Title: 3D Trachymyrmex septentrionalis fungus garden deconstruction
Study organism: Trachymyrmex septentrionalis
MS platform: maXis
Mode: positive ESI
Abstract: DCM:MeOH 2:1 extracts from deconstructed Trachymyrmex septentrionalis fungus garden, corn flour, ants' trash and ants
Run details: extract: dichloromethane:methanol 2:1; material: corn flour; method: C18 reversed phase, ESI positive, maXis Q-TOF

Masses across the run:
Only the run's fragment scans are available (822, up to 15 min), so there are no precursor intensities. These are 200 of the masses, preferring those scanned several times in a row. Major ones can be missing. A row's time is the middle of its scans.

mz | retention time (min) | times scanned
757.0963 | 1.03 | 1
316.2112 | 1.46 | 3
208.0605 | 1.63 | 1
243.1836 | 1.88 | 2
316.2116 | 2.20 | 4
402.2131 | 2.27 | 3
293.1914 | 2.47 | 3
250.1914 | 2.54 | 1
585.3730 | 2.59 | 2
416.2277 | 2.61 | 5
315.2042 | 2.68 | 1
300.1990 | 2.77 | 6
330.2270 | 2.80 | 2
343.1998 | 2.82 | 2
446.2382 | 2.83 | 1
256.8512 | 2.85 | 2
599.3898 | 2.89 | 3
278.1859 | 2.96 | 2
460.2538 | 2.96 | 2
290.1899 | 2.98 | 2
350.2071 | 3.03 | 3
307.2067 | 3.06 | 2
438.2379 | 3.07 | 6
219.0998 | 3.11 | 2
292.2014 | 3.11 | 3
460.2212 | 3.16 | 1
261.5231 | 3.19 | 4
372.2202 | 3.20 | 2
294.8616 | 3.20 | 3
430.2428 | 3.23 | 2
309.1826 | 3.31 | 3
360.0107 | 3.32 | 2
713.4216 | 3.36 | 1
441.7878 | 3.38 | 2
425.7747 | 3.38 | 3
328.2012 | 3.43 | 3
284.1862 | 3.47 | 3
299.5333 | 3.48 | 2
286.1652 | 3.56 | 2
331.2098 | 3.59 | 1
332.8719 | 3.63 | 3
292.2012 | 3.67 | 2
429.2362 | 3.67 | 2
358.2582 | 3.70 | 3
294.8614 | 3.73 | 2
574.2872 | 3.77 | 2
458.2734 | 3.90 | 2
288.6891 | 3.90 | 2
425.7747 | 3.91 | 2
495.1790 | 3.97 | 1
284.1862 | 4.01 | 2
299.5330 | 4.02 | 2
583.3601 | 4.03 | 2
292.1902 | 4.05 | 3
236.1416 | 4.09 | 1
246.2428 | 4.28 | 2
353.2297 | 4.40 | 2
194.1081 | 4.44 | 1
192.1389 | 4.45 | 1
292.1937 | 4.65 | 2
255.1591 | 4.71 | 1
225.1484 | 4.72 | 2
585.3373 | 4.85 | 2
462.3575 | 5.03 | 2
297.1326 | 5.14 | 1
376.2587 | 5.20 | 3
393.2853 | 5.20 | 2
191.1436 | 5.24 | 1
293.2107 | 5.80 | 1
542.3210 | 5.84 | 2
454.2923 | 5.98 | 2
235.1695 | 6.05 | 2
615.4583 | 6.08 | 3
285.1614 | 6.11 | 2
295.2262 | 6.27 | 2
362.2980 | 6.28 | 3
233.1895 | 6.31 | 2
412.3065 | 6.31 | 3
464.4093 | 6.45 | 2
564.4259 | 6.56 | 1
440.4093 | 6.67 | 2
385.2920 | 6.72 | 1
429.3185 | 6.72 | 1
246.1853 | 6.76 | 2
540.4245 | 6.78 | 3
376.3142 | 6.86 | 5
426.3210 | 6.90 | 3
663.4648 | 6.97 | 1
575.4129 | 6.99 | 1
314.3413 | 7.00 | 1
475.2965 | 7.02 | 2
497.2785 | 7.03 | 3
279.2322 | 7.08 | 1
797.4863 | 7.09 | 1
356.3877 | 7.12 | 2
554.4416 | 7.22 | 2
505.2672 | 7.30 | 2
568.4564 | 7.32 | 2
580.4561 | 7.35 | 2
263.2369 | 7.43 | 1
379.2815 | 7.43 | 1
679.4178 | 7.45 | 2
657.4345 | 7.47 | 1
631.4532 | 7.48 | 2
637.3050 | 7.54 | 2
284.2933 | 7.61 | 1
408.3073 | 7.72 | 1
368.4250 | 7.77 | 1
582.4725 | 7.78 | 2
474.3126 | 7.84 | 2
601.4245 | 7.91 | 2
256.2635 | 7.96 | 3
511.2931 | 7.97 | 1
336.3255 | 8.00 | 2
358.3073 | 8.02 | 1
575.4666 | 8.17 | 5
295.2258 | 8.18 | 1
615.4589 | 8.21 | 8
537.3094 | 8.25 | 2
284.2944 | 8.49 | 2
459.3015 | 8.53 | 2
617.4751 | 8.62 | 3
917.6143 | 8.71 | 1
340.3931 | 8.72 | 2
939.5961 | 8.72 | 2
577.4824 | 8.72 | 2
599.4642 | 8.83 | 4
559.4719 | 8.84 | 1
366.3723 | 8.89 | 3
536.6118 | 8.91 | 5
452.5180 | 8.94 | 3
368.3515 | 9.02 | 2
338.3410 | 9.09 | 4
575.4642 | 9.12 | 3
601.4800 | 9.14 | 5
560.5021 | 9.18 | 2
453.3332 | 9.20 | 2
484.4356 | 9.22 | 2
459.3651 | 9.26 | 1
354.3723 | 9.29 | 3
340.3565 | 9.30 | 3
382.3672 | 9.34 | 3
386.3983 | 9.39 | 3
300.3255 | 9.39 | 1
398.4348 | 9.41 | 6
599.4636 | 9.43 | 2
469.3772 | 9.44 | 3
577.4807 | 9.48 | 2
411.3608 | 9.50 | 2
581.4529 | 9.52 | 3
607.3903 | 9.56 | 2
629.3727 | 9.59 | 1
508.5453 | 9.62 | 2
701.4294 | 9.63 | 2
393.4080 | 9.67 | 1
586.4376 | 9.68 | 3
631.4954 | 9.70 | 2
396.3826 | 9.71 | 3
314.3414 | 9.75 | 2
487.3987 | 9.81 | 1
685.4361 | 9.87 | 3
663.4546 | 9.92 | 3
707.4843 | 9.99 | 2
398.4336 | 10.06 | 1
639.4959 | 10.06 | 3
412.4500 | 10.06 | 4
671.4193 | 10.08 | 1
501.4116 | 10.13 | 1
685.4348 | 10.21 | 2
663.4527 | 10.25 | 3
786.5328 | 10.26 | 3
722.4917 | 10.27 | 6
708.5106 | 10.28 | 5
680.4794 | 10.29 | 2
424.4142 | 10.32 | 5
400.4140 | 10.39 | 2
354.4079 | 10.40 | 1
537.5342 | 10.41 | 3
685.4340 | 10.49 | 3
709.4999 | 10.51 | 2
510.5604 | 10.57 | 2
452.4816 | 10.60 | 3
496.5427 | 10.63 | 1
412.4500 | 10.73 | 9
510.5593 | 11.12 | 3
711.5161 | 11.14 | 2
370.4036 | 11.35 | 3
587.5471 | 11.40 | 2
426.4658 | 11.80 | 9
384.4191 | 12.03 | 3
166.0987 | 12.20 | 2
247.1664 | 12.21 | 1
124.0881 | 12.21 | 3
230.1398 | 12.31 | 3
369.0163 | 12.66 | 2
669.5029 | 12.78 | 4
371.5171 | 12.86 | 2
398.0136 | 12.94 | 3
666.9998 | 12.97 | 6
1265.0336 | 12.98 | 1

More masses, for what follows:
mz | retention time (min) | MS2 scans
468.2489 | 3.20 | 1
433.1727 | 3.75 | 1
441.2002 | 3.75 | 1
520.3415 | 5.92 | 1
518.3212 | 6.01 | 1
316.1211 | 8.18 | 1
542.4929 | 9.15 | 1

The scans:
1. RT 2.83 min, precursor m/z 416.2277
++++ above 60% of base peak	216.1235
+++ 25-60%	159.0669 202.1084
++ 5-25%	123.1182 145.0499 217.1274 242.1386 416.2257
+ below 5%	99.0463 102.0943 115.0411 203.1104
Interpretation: Ion C20H34NO8+, likely [M+H]+ of C20H33NO8; structure open.
Chance of each structure for C20H33NO8 [M+H]+: COC(=O)CCC(=O)OCCN1C(C)(C)CC(OC(=O)CCC(=O)O)CC1(C)C (in silico): 17%; not listed: 83%
Peak assignments: 123.1182 C9H15+; 145.0499 C6H9O4+; 202.1084 C9H16NO4+; 216.1235 C10H18NO4+; 242.1386 C12H20NO4+; 416.2257 precursor

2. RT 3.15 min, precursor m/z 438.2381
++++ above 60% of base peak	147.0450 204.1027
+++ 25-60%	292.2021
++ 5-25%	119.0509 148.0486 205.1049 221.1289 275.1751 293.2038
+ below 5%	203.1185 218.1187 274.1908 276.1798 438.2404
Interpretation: [M+H]+ of Dicoumaroyl Spermidine (C25H31N3O4); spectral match. O=C(C=Cc1ccc(O)cc1)NCCCCNCCCNC(=O)C=Cc1ccc(O)cc1. Compound class: Benzenoids > Benzene and substituted derivatives.
Peak assignments: 147.0450 C9H7O2+ coumaroyl acylium; 203.1185 C12H15N2O+; 204.1027 C12H14NO2+; 221.1289 C12H17N2O2+; 274.1908 C16H24N3O+; 275.1751 C16H23N2O2+; 292.2021 C16H26N3O2+; 438.2404 precursor

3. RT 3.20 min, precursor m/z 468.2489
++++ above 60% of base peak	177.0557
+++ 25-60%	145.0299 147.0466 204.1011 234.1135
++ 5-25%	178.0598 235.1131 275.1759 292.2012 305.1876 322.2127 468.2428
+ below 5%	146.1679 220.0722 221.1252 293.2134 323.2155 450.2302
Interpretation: [M+H]+ of C26H33N3O5; a weak lead is COc1cc(C=CC(=O)NCCCCN(CCCN)C(=O)C=Cc2ccc(O)cc2)ccc1O or something close to it. Likely class: Cinnamic acids and derivatives.
Chance of each structure for C26H33N3O5 [M+H]+: COc1cc(C=CC(=O)NCCCCN(CCCN)C(=O)C=Cc2ccc(O)cc2)ccc1O: 12%; COc1cc(C=CC(=O)NCCCCNCCCNC(=O)C=Cc2ccc(O)cc2)ccc1O: 11%; COc1cc(C=CC(=O)N(CCCCN)CCCNC(=O)C=Cc2ccc(O)cc2)ccc1O: 10%; COc1cc(C=CC(=O)NCCCNCCCCNC(=O)C=Cc2ccc(O)cc2)ccc1O: 5%; not listed: 62%
Peak assignments: 145.0299 C9H5O2+; 177.0557 C10H9O3+; 234.1135 C13H16NO3+; 235.1131 C17H15O+; 275.1759 C16H23N2O2+; 292.2012 C16H26N3O2+; 305.1876 C17H25N2O3+; 322.2127 C17H28N3O3+

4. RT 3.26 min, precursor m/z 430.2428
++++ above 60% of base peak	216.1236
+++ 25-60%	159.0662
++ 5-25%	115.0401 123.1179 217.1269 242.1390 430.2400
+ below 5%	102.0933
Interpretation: [M+H]+ of C21H35NO8, probably COC(=O)CCC(=O)OCCN1C(C)(C)CC(OC(=O)CCC(=O)OC)CC1(C)C. Likely class: Carboxylic acids and derivatives.
Chance of each structure for C21H35NO8 [M+H]+: COC(=O)CCC(=O)OCCN1C(C)(C)CC(OC(=O)CCC(=O)OC)CC1(C)C: 78%; not listed: 22%
Peak assignments: 115.0401 C5H7O3+; 123.1179 C9H15+; 159.0662 C7H11O4+; 216.1236 C10H18NO4+; 242.1390 C12H20NO4+; 430.2400 precursor

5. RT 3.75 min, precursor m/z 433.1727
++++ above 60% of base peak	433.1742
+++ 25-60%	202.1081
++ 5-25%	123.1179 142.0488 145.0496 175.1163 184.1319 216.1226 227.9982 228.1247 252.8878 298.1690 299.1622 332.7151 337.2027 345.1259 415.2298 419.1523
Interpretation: [M+Na]+ of C23H26N2O5; best candidate, uncertain: COc1cc(C=CC(=O)NCCCCNC(=O)C=Cc2ccc(O)cc2)ccc1O. Likely class: Cinnamic acids and derivatives. This ion alone may not settle the call.
Peak assignments: 123.1179 C9H15+; 142.0488 C4H9NNaO3+; 145.0496 C6H9O4+; 202.1081 C9H16NO4+; 228.1247 C11H18NO4+; 345.1259 C21H17N2O3+; 433.1742 precursor

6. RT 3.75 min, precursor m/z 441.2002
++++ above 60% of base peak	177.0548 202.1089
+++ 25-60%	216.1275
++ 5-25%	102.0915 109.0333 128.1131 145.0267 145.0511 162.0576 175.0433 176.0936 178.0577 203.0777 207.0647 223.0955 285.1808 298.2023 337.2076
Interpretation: [M+H]+ of C24H28N2O6; best candidate, uncertain: Diferuloyl putrescine, COc1cc(C=CC(=O)NCCCCNC(=O)C=Cc2ccc(O)c(OC)c2)ccc1O. A better scan would help confirm this.
Chance of each structure for C24H28N2O6 [M+H]+: Diferuloyl putrescine, COc1cc(C=CC(=O)NCCCCNC(=O)C=Cc2ccc(O)c(OC)c2)ccc1O: 61%; not listed: 39%
Peak assignments: 102.0915 C5H12NO+; 145.0511 C6H9O4+; 177.0548 C10H9O3+; 202.1089 C9H16NO4+; 207.0647 C11H11O4+; 216.1275 C13H16N2O+•

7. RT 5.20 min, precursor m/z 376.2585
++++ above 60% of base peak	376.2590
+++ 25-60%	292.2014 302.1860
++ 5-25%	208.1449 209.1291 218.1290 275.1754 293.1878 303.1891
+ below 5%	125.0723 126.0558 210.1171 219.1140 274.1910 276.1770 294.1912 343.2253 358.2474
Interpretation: [M+H]+ of C21H33N3O3, probably CC(C)(C)C(=O)Nc1cc(NC(=O)C(C)(C)C)cc(NC(=O)C(C)(C)C)c1. Likely class: Benzene and substituted derivatives.
Chance of each structure for C21H33N3O3 [M+H]+: CC(C)(C)C(=O)Nc1cc(NC(=O)C(C)(C)C)cc(NC(=O)C(C)(C)C)c1: 71%; not listed: 29%
Peak assignments: 125.0723 C6H9N2O+; 126.0558 C6H8NO2+; 208.1449 C11H18N3O+; 209.1291 C11H17N2O2+; 218.1290 C12H16N3O+; 219.1140 C12H15N2O2+; 274.1910 C16H24N3O+; 275.1754 C16H23N2O2+; 292.2014 C16H26N3O2+ (loss of C5H8O); 293.1878 C16H25N2O3+ (loss of C5H9N); 302.1860 C17H24N3O2+ (loss of C4H10O); 376.2590 precursor

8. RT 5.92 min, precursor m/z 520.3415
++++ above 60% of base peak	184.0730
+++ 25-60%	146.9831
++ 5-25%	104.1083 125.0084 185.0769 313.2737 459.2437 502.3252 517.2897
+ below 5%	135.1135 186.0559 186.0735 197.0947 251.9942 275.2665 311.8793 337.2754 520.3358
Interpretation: Tentatively the lipid LPC 18:2 (C26H50NO7P, [M+H]+).
Peak assignments: 104.1083 C5H14NO+; 184.0730 C5H15NO4P+; 186.0559 C11H8NO2+; 313.2737 C19H37O3+; 337.2754 C21H37O3+; 520.3358 precursor

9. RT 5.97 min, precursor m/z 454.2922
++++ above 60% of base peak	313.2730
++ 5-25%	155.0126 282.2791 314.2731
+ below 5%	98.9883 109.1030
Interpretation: Lipid: LPE 16:0 (C21H44NO7P, [M+H]+). The spectrum gives chain length, not branching or attachment site.
Peak assignments: 282.2791 C18H36NO+; 313.2730 C19H37O3+

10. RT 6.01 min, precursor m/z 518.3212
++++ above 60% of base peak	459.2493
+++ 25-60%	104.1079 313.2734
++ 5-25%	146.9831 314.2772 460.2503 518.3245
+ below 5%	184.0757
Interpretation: C24H50NO7P, [M+Na]+: LPC 16:0 or an isomer (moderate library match). (lysophosphatidylcholine).
Peak assignments: 104.1079 C5H14NO+; 146.9831 C2H5NaO4P+; 313.2734 C19H37O3+; 459.2493 C21H41NaO7P+ (loss of C3H9N); 518.3245 precursor

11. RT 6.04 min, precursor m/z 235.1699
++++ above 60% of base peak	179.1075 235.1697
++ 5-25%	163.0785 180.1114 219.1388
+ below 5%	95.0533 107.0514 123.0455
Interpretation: [M+H]+ of C15H22O2: 3,5-Ditert-butyl-4-hydroxybenzaldehyde, CC(C)(C)c1cc(C=O)cc(C(C)(C)C)c1O.
Chance of each structure for C15H22O2 [M+H]+: 3,5-Ditert-butyl-4-hydroxybenzaldehyde, CC(C)(C)c1cc(C=O)cc(C(C)(C)C)c1O: 91%; 3,5-Di-tert-butylsalicylaldehyde, CC(C)(C)c1cc(C=O)c(O)c(C(C)(C)C)c1: 5%; not listed: 4%
Peak assignments: 123.0455 C7H7O2+; 179.1075 C11H15O2+ (loss of C4H8); 219.1388 C14H19O2+ (loss of CH4); 235.1697 precursor

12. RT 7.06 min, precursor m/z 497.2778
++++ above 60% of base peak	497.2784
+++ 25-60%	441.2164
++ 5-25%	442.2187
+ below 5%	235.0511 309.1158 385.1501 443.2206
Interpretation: [M+H]+ of C24H40N4O5S; best candidate, uncertain: Cc1c(C)c(S(=O)(=O)NC(N)=NCCCC(N)C(=O)OC(C)(C)C)c(C)c2c1OC(C)(C)CC2. A better scan would help confirm this.
Chance of each structure for C24H40N4O5S [M+H]+: Cc1c(C)c(S(=O)(=O)NC(N)=NCCCC(N)C(=O)OC(C)(C)C)c(C)c2c1OC(C)(C)CC2: 54%; not listed: 46%
Peak assignments: 441.2164 C20H33N4O5S+ (loss of C4H8); 497.2784 precursor

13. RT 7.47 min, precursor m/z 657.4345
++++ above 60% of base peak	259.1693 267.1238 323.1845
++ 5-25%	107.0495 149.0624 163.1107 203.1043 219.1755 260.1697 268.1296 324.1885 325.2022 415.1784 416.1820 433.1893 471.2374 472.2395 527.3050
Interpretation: [M+H]+ of C39H60O8; best candidate, uncertain: CC(C)(C)c1cc(CCC(=O)OCC(CO)(CO)COC(=O)CCc2cc(C(C)(C)C)c(O)c(C(C)(C)C)c2)cc(C(C)(C)C)c1O. Likely class: Benzene and substituted derivatives.
Chance of each structure for C39H60O8 [M+H]+: CC(C)(C)c1cc(CCC(=O)OCC(CO)(CO)COC(=O)CCc2cc(C(C)(C)C)c(O)c(C(C)(C)C)c2)cc(C(C)(C)C)c1O: 60%; CC(C)(C)c1cc(CCC(=O)OCC(C)(COC(=O)CCc2cc(C(C)(C)C)c(O)c(C(C)(C)C)c2)C(O)O)cc(C(C)(C)C)c1O: 7%; not listed: 33%
Peak assignments: 107.0495 C7H7O+; 219.1755 C15H23O+; 259.1693 C17H23O2+; 267.1238 C14H19O5+; 323.1845 C18H27O5+; 325.2022 C18H29O5+; 415.1784 C23H27O7+; 433.1893 C23H29O8+; 471.2374 C27H35O7+; 527.3050 C31H43O7+

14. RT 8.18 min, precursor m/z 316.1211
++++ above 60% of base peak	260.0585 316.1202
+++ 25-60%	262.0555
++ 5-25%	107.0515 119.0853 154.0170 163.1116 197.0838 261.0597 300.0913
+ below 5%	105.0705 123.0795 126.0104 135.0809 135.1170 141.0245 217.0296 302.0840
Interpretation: [M+H]+ of C17H18ClN3O, probably Bumetrizole, Cc1cc(-n2nc3ccc(Cl)cc3n2)c(O)c(C(C)(C)C)c1. Likely class: Azoles.
Chance of each structure for C17H18ClN3O [M+H]+: Bumetrizole, Cc1cc(-n2nc3ccc(Cl)cc3n2)c(O)c(C(C)(C)C)c1: 88%; not listed: 12%
Peak assignments: 119.0853 C9H11+; 135.0809 C9H11O+; 154.0170 C6H5ClN3+; 163.1116 C11H15O+; 197.0838 C10H14ClN2+; 260.0585 C13H11ClN3O+ (loss of C4H8); 300.0913 C16H15ClN3O+ (loss of CH4); 316.1202 precursor

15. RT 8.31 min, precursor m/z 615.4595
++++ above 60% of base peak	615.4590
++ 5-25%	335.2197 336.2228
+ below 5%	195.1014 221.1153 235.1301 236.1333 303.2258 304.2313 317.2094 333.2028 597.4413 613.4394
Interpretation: Ion C36H64NaO6+, likely [M+Na]+ of C36H64O6; structure open. Likely class: Fatty Acyls.
Peak assignments: 195.1014 C11H15O3+; 221.1153 C11H18NaO3+; 235.1301 C12H20NaO3+; 317.2094 C18H30NaO3+; 335.2197 C18H32NaO4+; 615.4590 precursor

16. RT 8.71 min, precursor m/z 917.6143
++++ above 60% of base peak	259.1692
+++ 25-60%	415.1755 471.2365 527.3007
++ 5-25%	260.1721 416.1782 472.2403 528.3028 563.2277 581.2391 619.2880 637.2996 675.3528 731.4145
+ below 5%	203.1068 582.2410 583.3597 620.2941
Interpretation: [M+H]+ of C56H84O10, probably CC(C)(C)c1cc(CCC(=O)OCC(CO)(COC(=O)CCc2cc(C(C)(C)C)c(O)c(C(C)(C)C)c2)COC(=O)CCc2cc(C(C)(C)C)c(O)c(C(C)(C)C)c2)cc(C(C)(C)C)c1O.
Chance of each structure for C56H84O10 [M+H]+: CC(C)(C)c1cc(CCC(=O)OCC(CO)(COC(=O)CCc2cc(C(C)(C)C)c(O)c(C(C)(C)C)c2)COC(=O)CCc2cc(C(C)(C)C)c(O)c(C(C)(C)C)c2)cc(C(C)(C)C)c1O: 73%; not listed: 27%
Peak assignments: 259.1692 C17H23O2+; 415.1755 C23H27O7+; 527.3007 C31H43O7+; 563.2277 C32H35O9+; 581.2391 C32H37O10+; 637.2996 C36H45O10+; 675.3528 C40H51O9+; 731.4145 C44H59O9+

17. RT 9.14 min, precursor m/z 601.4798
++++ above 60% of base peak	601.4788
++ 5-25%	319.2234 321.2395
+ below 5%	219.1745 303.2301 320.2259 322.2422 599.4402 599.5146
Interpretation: Ion C36H66NaO5+, likely [M+Na]+ of C36H66O5; structure open. Likely class: Fatty Acyls.
Chance of each structure for C36H66O5 [M+Na]+: CCCCCCC(O)CC=CCCCCCCCC(=O)OC(=O)CCCCCCCC=CCC(O)CCCCCC: 23%; CCCCCCC(O)CC=CCCCCCCCC(=O)OC(CC=CCCCCCCCC(=O)O)CCCCCC: 10%; CCCCCCC(CC=CCCCCCCCC(=O)O)OC(CC=CCCCCCCCC(=O)O)CCCCCC: 6%; CCCCCC=CCC(CCCCCCCCC(=O)O)OC(CC=CCCCCC)CCCCCCCCC(=O)O: 5%; 10-[(Z)-10-hydroxyoctadec-12-enoyl]oxyoctadec-12-enoic acid, CCCCCC=CCC(O)CCCCCCCCC(=O)OC(CC=CCCCCC)CCCCCCCCC(=O)O: 5%; not listed: 51%
Peak assignments: 219.1745 C15H23O+; 303.2301 C18H32NaO2+; 319.2234 C18H32NaO3+; 321.2395 C18H34NaO3+; 601.4788 precursor

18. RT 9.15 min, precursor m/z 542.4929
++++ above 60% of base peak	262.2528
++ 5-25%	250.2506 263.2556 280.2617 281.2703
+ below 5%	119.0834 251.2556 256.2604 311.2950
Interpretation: Tentatively the lipid Cer 36:4;O2 (C36H65NO3, [M+H-H2O]+). This ion alone may not settle the call.
Peak assignments: 262.2528 C18H32N+; 311.2950 C20H39O2+

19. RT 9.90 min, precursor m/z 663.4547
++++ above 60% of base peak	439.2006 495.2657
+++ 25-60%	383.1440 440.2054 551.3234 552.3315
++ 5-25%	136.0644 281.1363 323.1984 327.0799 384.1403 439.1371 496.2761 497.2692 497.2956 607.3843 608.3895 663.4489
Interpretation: [M+H]+ of C42H63O4P, probably Tris(2,4-di-tert-butylphenyl)phosphate, CC(C)(C)c1ccc(OP(=O)(Oc2ccc(C(C)(C)C)cc2C(C)(C)C)Oc2ccc(C(C)(C)C)cc2C(C)(C)C)c(C(C)(C)C)c1.

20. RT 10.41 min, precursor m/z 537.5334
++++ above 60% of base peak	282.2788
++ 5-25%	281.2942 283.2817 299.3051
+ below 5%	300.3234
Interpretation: [M+H]+ of C34H68N2O2; a weak lead is N-[2-(hexadecanoylamino)ethyl]hexadecanamide, CCCCCCCCCCCCCCCC(=O)NCCNC(=O)CCCCCCCCCCCCCCC or something close to it. Likely class: Fatty Acyls.
Peak assignments: 281.2942 C18H37N2+; 282.2788 C18H36NO+; 299.3051 C18H39N2O+

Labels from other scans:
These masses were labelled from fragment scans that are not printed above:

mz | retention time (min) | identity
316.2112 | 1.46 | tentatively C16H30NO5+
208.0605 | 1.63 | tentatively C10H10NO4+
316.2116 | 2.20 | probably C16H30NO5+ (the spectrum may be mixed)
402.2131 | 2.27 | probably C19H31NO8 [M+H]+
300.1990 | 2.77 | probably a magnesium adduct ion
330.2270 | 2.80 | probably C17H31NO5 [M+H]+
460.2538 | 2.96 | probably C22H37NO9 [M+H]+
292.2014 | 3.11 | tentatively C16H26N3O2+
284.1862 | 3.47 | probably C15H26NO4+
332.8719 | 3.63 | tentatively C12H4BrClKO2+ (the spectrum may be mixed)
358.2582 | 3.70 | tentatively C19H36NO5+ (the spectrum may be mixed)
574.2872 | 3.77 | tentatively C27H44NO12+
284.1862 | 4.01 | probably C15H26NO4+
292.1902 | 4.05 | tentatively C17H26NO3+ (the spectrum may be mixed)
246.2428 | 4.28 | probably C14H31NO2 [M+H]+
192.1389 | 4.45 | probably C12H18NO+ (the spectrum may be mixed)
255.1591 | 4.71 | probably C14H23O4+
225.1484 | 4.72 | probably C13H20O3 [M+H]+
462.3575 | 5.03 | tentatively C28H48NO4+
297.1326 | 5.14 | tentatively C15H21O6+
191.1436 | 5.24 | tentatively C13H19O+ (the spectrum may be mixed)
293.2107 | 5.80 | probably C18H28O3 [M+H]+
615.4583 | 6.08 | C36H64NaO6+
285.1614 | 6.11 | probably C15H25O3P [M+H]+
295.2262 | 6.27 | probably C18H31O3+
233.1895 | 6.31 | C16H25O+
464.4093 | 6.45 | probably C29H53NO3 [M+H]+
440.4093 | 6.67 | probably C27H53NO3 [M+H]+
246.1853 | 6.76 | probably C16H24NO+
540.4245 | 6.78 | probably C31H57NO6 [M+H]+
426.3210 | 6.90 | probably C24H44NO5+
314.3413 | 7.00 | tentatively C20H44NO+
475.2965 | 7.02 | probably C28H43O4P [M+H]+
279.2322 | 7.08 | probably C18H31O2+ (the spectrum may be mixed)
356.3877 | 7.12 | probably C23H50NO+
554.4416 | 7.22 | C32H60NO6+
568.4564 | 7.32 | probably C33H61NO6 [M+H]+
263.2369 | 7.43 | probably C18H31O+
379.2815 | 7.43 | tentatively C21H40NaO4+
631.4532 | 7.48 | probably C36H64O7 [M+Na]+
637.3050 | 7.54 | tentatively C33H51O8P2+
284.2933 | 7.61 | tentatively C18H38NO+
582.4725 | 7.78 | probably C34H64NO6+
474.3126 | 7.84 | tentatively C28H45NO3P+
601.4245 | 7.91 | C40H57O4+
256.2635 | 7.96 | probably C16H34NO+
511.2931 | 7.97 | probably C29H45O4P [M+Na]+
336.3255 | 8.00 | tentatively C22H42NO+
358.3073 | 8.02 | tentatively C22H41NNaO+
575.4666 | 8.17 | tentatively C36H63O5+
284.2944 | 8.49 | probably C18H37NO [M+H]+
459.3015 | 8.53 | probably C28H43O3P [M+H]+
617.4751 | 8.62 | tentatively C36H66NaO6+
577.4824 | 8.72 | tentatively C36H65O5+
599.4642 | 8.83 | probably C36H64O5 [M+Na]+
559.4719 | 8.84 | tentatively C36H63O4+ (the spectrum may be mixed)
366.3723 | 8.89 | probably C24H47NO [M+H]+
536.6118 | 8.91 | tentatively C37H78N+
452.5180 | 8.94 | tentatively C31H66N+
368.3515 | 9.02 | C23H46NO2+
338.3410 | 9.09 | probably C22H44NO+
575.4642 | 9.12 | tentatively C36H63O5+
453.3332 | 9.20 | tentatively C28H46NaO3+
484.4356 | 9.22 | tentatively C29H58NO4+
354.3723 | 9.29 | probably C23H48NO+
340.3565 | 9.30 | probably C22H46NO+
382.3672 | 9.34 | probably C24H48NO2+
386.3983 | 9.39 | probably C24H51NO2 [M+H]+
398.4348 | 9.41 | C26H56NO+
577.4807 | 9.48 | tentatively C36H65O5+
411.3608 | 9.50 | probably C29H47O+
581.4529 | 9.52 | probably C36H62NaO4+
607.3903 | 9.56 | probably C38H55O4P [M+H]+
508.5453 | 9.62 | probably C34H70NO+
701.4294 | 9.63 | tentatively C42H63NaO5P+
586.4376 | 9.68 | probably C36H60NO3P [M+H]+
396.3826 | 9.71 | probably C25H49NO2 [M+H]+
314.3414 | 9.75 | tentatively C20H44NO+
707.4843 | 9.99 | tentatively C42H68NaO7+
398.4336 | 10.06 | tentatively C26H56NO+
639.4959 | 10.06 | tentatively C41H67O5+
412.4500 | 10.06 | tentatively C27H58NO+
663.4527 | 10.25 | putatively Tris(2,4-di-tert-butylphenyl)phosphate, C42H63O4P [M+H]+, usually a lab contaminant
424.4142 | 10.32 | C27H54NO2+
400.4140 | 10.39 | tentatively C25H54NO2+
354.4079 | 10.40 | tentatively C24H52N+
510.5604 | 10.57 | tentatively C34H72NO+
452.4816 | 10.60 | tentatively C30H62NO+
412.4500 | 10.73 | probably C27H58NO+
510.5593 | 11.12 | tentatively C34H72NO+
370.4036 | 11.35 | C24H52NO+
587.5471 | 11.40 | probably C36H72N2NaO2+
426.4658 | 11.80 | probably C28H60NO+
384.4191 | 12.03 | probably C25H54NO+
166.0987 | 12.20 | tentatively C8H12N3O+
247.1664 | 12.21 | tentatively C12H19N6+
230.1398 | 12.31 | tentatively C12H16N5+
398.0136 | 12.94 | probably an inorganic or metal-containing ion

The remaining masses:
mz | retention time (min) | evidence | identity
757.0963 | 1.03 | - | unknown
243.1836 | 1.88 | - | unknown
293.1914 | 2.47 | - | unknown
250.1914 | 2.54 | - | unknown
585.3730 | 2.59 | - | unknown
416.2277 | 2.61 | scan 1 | probably C20H33NO8 [M+H]+
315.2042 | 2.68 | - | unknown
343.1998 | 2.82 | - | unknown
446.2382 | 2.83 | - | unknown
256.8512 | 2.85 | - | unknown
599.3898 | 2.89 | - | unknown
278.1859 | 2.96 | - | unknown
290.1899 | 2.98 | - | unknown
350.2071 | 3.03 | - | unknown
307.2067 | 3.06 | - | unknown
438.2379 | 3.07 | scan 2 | putatively Dicoumaroyl Spermidine, C25H31N3O4 [M+H]+
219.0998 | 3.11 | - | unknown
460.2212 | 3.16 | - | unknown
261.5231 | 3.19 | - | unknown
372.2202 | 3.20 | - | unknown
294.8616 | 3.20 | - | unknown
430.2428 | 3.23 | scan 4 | likely COC(=O)CCC(=O)OCCN1C(C)(C)CC(OC(=O)CCC(=O)OC)CC1(C)C, C21H35NO8 [M+H]+, usually a lab contaminant
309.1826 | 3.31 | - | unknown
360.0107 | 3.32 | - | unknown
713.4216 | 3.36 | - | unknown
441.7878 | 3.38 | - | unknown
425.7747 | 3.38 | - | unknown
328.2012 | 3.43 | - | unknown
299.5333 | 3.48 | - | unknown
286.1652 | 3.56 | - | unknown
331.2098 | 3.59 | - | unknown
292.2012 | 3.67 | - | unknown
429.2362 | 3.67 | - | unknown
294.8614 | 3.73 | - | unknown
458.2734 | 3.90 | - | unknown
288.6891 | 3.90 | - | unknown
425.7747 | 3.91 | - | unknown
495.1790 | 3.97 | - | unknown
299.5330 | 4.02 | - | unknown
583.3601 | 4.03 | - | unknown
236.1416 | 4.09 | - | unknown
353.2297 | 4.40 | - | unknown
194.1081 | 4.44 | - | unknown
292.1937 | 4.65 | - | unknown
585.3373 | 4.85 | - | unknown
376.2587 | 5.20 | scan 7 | likely CC(C)(C)C(=O)Nc1cc(NC(=O)C(C)(C)C)cc(NC(=O)C(C)(C)C)c1, C21H33N3O3 [M+H]+, usually a lab contaminant
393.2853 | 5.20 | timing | probably [M+NH4]+ of the molecule that gives 376.2587 (C21H33N3O3), usually a lab contaminant
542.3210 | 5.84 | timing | probably [M+Na]+ of the molecule that gives 520.3415 (tentatively LPC 18:2)
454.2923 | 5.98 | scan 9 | LPE 16:0, C21H44NO7P [M+H]+
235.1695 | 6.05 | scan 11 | 3,5-Ditert-butyl-4-hydroxybenzaldehyde, C15H22O2 [M+H]+, usually a lab contaminant
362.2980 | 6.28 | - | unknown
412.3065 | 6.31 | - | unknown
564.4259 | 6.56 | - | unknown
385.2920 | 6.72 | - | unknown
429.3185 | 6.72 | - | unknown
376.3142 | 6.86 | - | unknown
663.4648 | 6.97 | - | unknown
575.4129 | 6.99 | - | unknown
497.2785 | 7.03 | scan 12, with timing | tentatively Cc1c(C)c(S(=O)(=O)NC(N)=NCCCC(N)C(=O)OC(C)(C)C)c(C)c2c1OC(C)(C)CC2, C24H40N4O5S [M+H]+, though it may just be [M+Na]+ of the molecule that gives 475.2965 (C28H43O4P)
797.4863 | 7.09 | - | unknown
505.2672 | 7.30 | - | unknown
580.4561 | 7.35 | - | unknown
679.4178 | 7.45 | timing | probably [M+Na]+ of the molecule that gives 657.4345 (C39H60O8), usually a lab contaminant
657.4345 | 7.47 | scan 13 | tentatively CC(C)(C)c1cc(CCC(=O)OCC(CO)(CO)COC(=O)CCc2cc(C(C)(C)C)c(O)c(C(C)(C)C)c2)cc(C(C)(C)C)c1O, C39H60O8 [M+H]+, usually a lab contaminant
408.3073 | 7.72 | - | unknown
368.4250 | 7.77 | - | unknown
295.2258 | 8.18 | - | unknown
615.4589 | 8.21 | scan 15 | probably C36H64O6 [M+Na]+
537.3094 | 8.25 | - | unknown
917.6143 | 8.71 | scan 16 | likely CC(C)(C)c1cc(CCC(=O)OCC(CO)(COC(=O)CCc2cc(C(C)(C)C)c(O)c(C(C)(C)C)c2)COC(=O)CCc2cc(C(C)(C)C)c(O)c(C(C)(C)C)c2)cc(C(C)(C)C)c1O, C56H84O10 [M+H]+, usually a lab contaminant
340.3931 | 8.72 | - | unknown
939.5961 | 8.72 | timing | probably [M+Na]+ of the molecule that gives 917.6143 (C56H84O10), usually a lab contaminant
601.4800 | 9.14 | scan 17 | probably C36H66O5 [M+Na]+
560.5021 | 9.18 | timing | probably [M+H]+ of the molecule that gives 542.4929 (tentatively Cer 36:4;O2)
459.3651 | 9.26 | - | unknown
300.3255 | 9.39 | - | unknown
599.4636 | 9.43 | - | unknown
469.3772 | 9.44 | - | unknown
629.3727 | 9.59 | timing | probably [M+Na]+ of the molecule that gives 607.3903 (C38H55O4P)
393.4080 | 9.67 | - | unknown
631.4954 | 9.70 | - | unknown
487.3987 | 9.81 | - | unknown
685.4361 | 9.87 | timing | probably [M+Na]+ of the molecule that gives 663.4546 (likely Tris(2,4-di-tert-butylphenyl)phosphate), usually a lab contaminant
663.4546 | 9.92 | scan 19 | likely Tris(2,4-di-tert-butylphenyl)phosphate, C42H63O4P [M+H]+, usually a lab contaminant
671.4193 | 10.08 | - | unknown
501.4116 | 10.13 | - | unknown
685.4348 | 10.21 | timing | probably [M+Na]+ of the molecule that gives 663.4527 (putatively Tris(2,4-di-tert-butylphenyl)phosphate), usually a lab contaminant
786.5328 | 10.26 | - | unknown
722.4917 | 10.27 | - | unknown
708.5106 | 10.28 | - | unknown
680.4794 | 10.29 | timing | probably [M+NH4]+ of the molecule that gives 663.4527 (putatively Tris(2,4-di-tert-butylphenyl)phosphate), usually a lab contaminant
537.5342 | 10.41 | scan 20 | tentatively N-[2-(hexadecanoylamino)ethyl]hexadecanamide or an isomer, C34H68N2O2 [M+H]+, usually a lab contaminant
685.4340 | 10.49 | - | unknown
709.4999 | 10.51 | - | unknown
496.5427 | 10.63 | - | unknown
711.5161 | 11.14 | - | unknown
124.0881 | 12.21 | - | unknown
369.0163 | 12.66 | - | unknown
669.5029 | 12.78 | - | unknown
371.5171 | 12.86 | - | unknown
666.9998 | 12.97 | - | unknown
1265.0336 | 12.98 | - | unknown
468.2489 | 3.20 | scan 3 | tentatively COc1cc(C=CC(=O)NCCCCN(CCCN)C(=O)C=Cc2ccc(O)cc2)ccc1O or an isomer, C26H33N3O5 [M+H]+
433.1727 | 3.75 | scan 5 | tentatively COc1cc(C=CC(=O)NCCCCNC(=O)C=Cc2ccc(O)cc2)ccc1O, C23H26N2O5 [M+Na]+
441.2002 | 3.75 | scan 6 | tentatively Diferuloyl putrescine, C24H28N2O6 [M+H]+
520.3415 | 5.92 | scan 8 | tentatively LPC 18:2, C26H50NO7P [M+H]+
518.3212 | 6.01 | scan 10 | tentatively LPC 16:0 or an isomer, C24H50NO7P [M+Na]+
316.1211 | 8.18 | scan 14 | likely Bumetrizole, C17H18ClN3O [M+H]+, usually a lab contaminant
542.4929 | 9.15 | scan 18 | tentatively Cer 36:4;O2, C36H65NO3 [M+H-H2O]+

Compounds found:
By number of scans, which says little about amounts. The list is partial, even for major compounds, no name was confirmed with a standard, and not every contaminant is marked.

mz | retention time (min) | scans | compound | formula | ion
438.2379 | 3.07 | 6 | putatively Dicoumaroyl Spermidine | C25H31N3O4 | [M+H]+
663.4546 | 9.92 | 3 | likely Tris(2,4-di-tert-butylphenyl)phosphate, usually a lab contaminant | C42H63O4P | [M+H]+
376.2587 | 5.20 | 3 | likely CC(C)(C)C(=O)Nc1cc(NC(=O)C(C)(C)C)cc(NC(=O)C(C)(C)C)c1, usually a lab contaminant | C21H33N3O3 | [M+H]+
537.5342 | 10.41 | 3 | tentatively N-[2-(hexadecanoylamino)ethyl]hexadecanamide or an isomer, usually a lab contaminant | C34H68N2O2 | [M+H]+
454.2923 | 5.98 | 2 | LPE 16:0 | C21H44NO7P | [M+H]+
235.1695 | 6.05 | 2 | 3,5-Ditert-butyl-4-hydroxybenzaldehyde, usually a lab contaminant | C15H22O2 | [M+H]+
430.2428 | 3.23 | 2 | likely COC(=O)CCC(=O)OCCN1C(C)(C)CC(OC(=O)CCC(=O)OC)CC1(C)C, usually a lab contaminant | C21H35NO8 | [M+H]+
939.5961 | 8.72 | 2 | likely CC(C)(C)c1cc(CCC(=O)OCC(CO)(COC(=O)CCc2cc(C(C)(C)C)c(O)c(C(C)(C)C)c2)COC(=O)CCc2cc(C(C)(C)C)c(O)c(C(C)(C)C)c2)cc(C(C)(C)C)c1O, usually a lab contaminant | C56H84O10 | probably [M+Na]+
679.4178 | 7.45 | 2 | tentatively CC(C)(C)c1cc(CCC(=O)OCC(CO)(CO)COC(=O)CCc2cc(C(C)(C)C)c(O)c(C(C)(C)C)c2)cc(C(C)(C)C)c1O, usually a lab contaminant | C39H60O8 | probably [M+Na]+
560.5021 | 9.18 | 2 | tentatively Cer 36:4;O2 | C36H65NO3 | probably [M+H]+
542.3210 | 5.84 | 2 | tentatively LPC 18:2 | C26H50NO7P | probably [M+Na]+
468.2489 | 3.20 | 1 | tentatively COc1cc(C=CC(=O)NCCCCN(CCCN)C(=O)C=Cc2ccc(O)cc2)ccc1O or an isomer | C26H33N3O5 | [M+H]+
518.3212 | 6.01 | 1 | tentatively LPC 16:0 or an isomer | C24H50NO7P | [M+Na]+
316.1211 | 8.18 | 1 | likely Bumetrizole, usually a lab contaminant | C17H18ClN3O | [M+H]+
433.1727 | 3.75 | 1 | tentatively COc1cc(C=CC(=O)NCCCCNC(=O)C=Cc2ccc(O)cc2)ccc1O | C23H26N2O5 | [M+Na]+
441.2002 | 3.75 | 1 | tentatively Diferuloyl putrescine | C24H28N2O6 | [M+H]+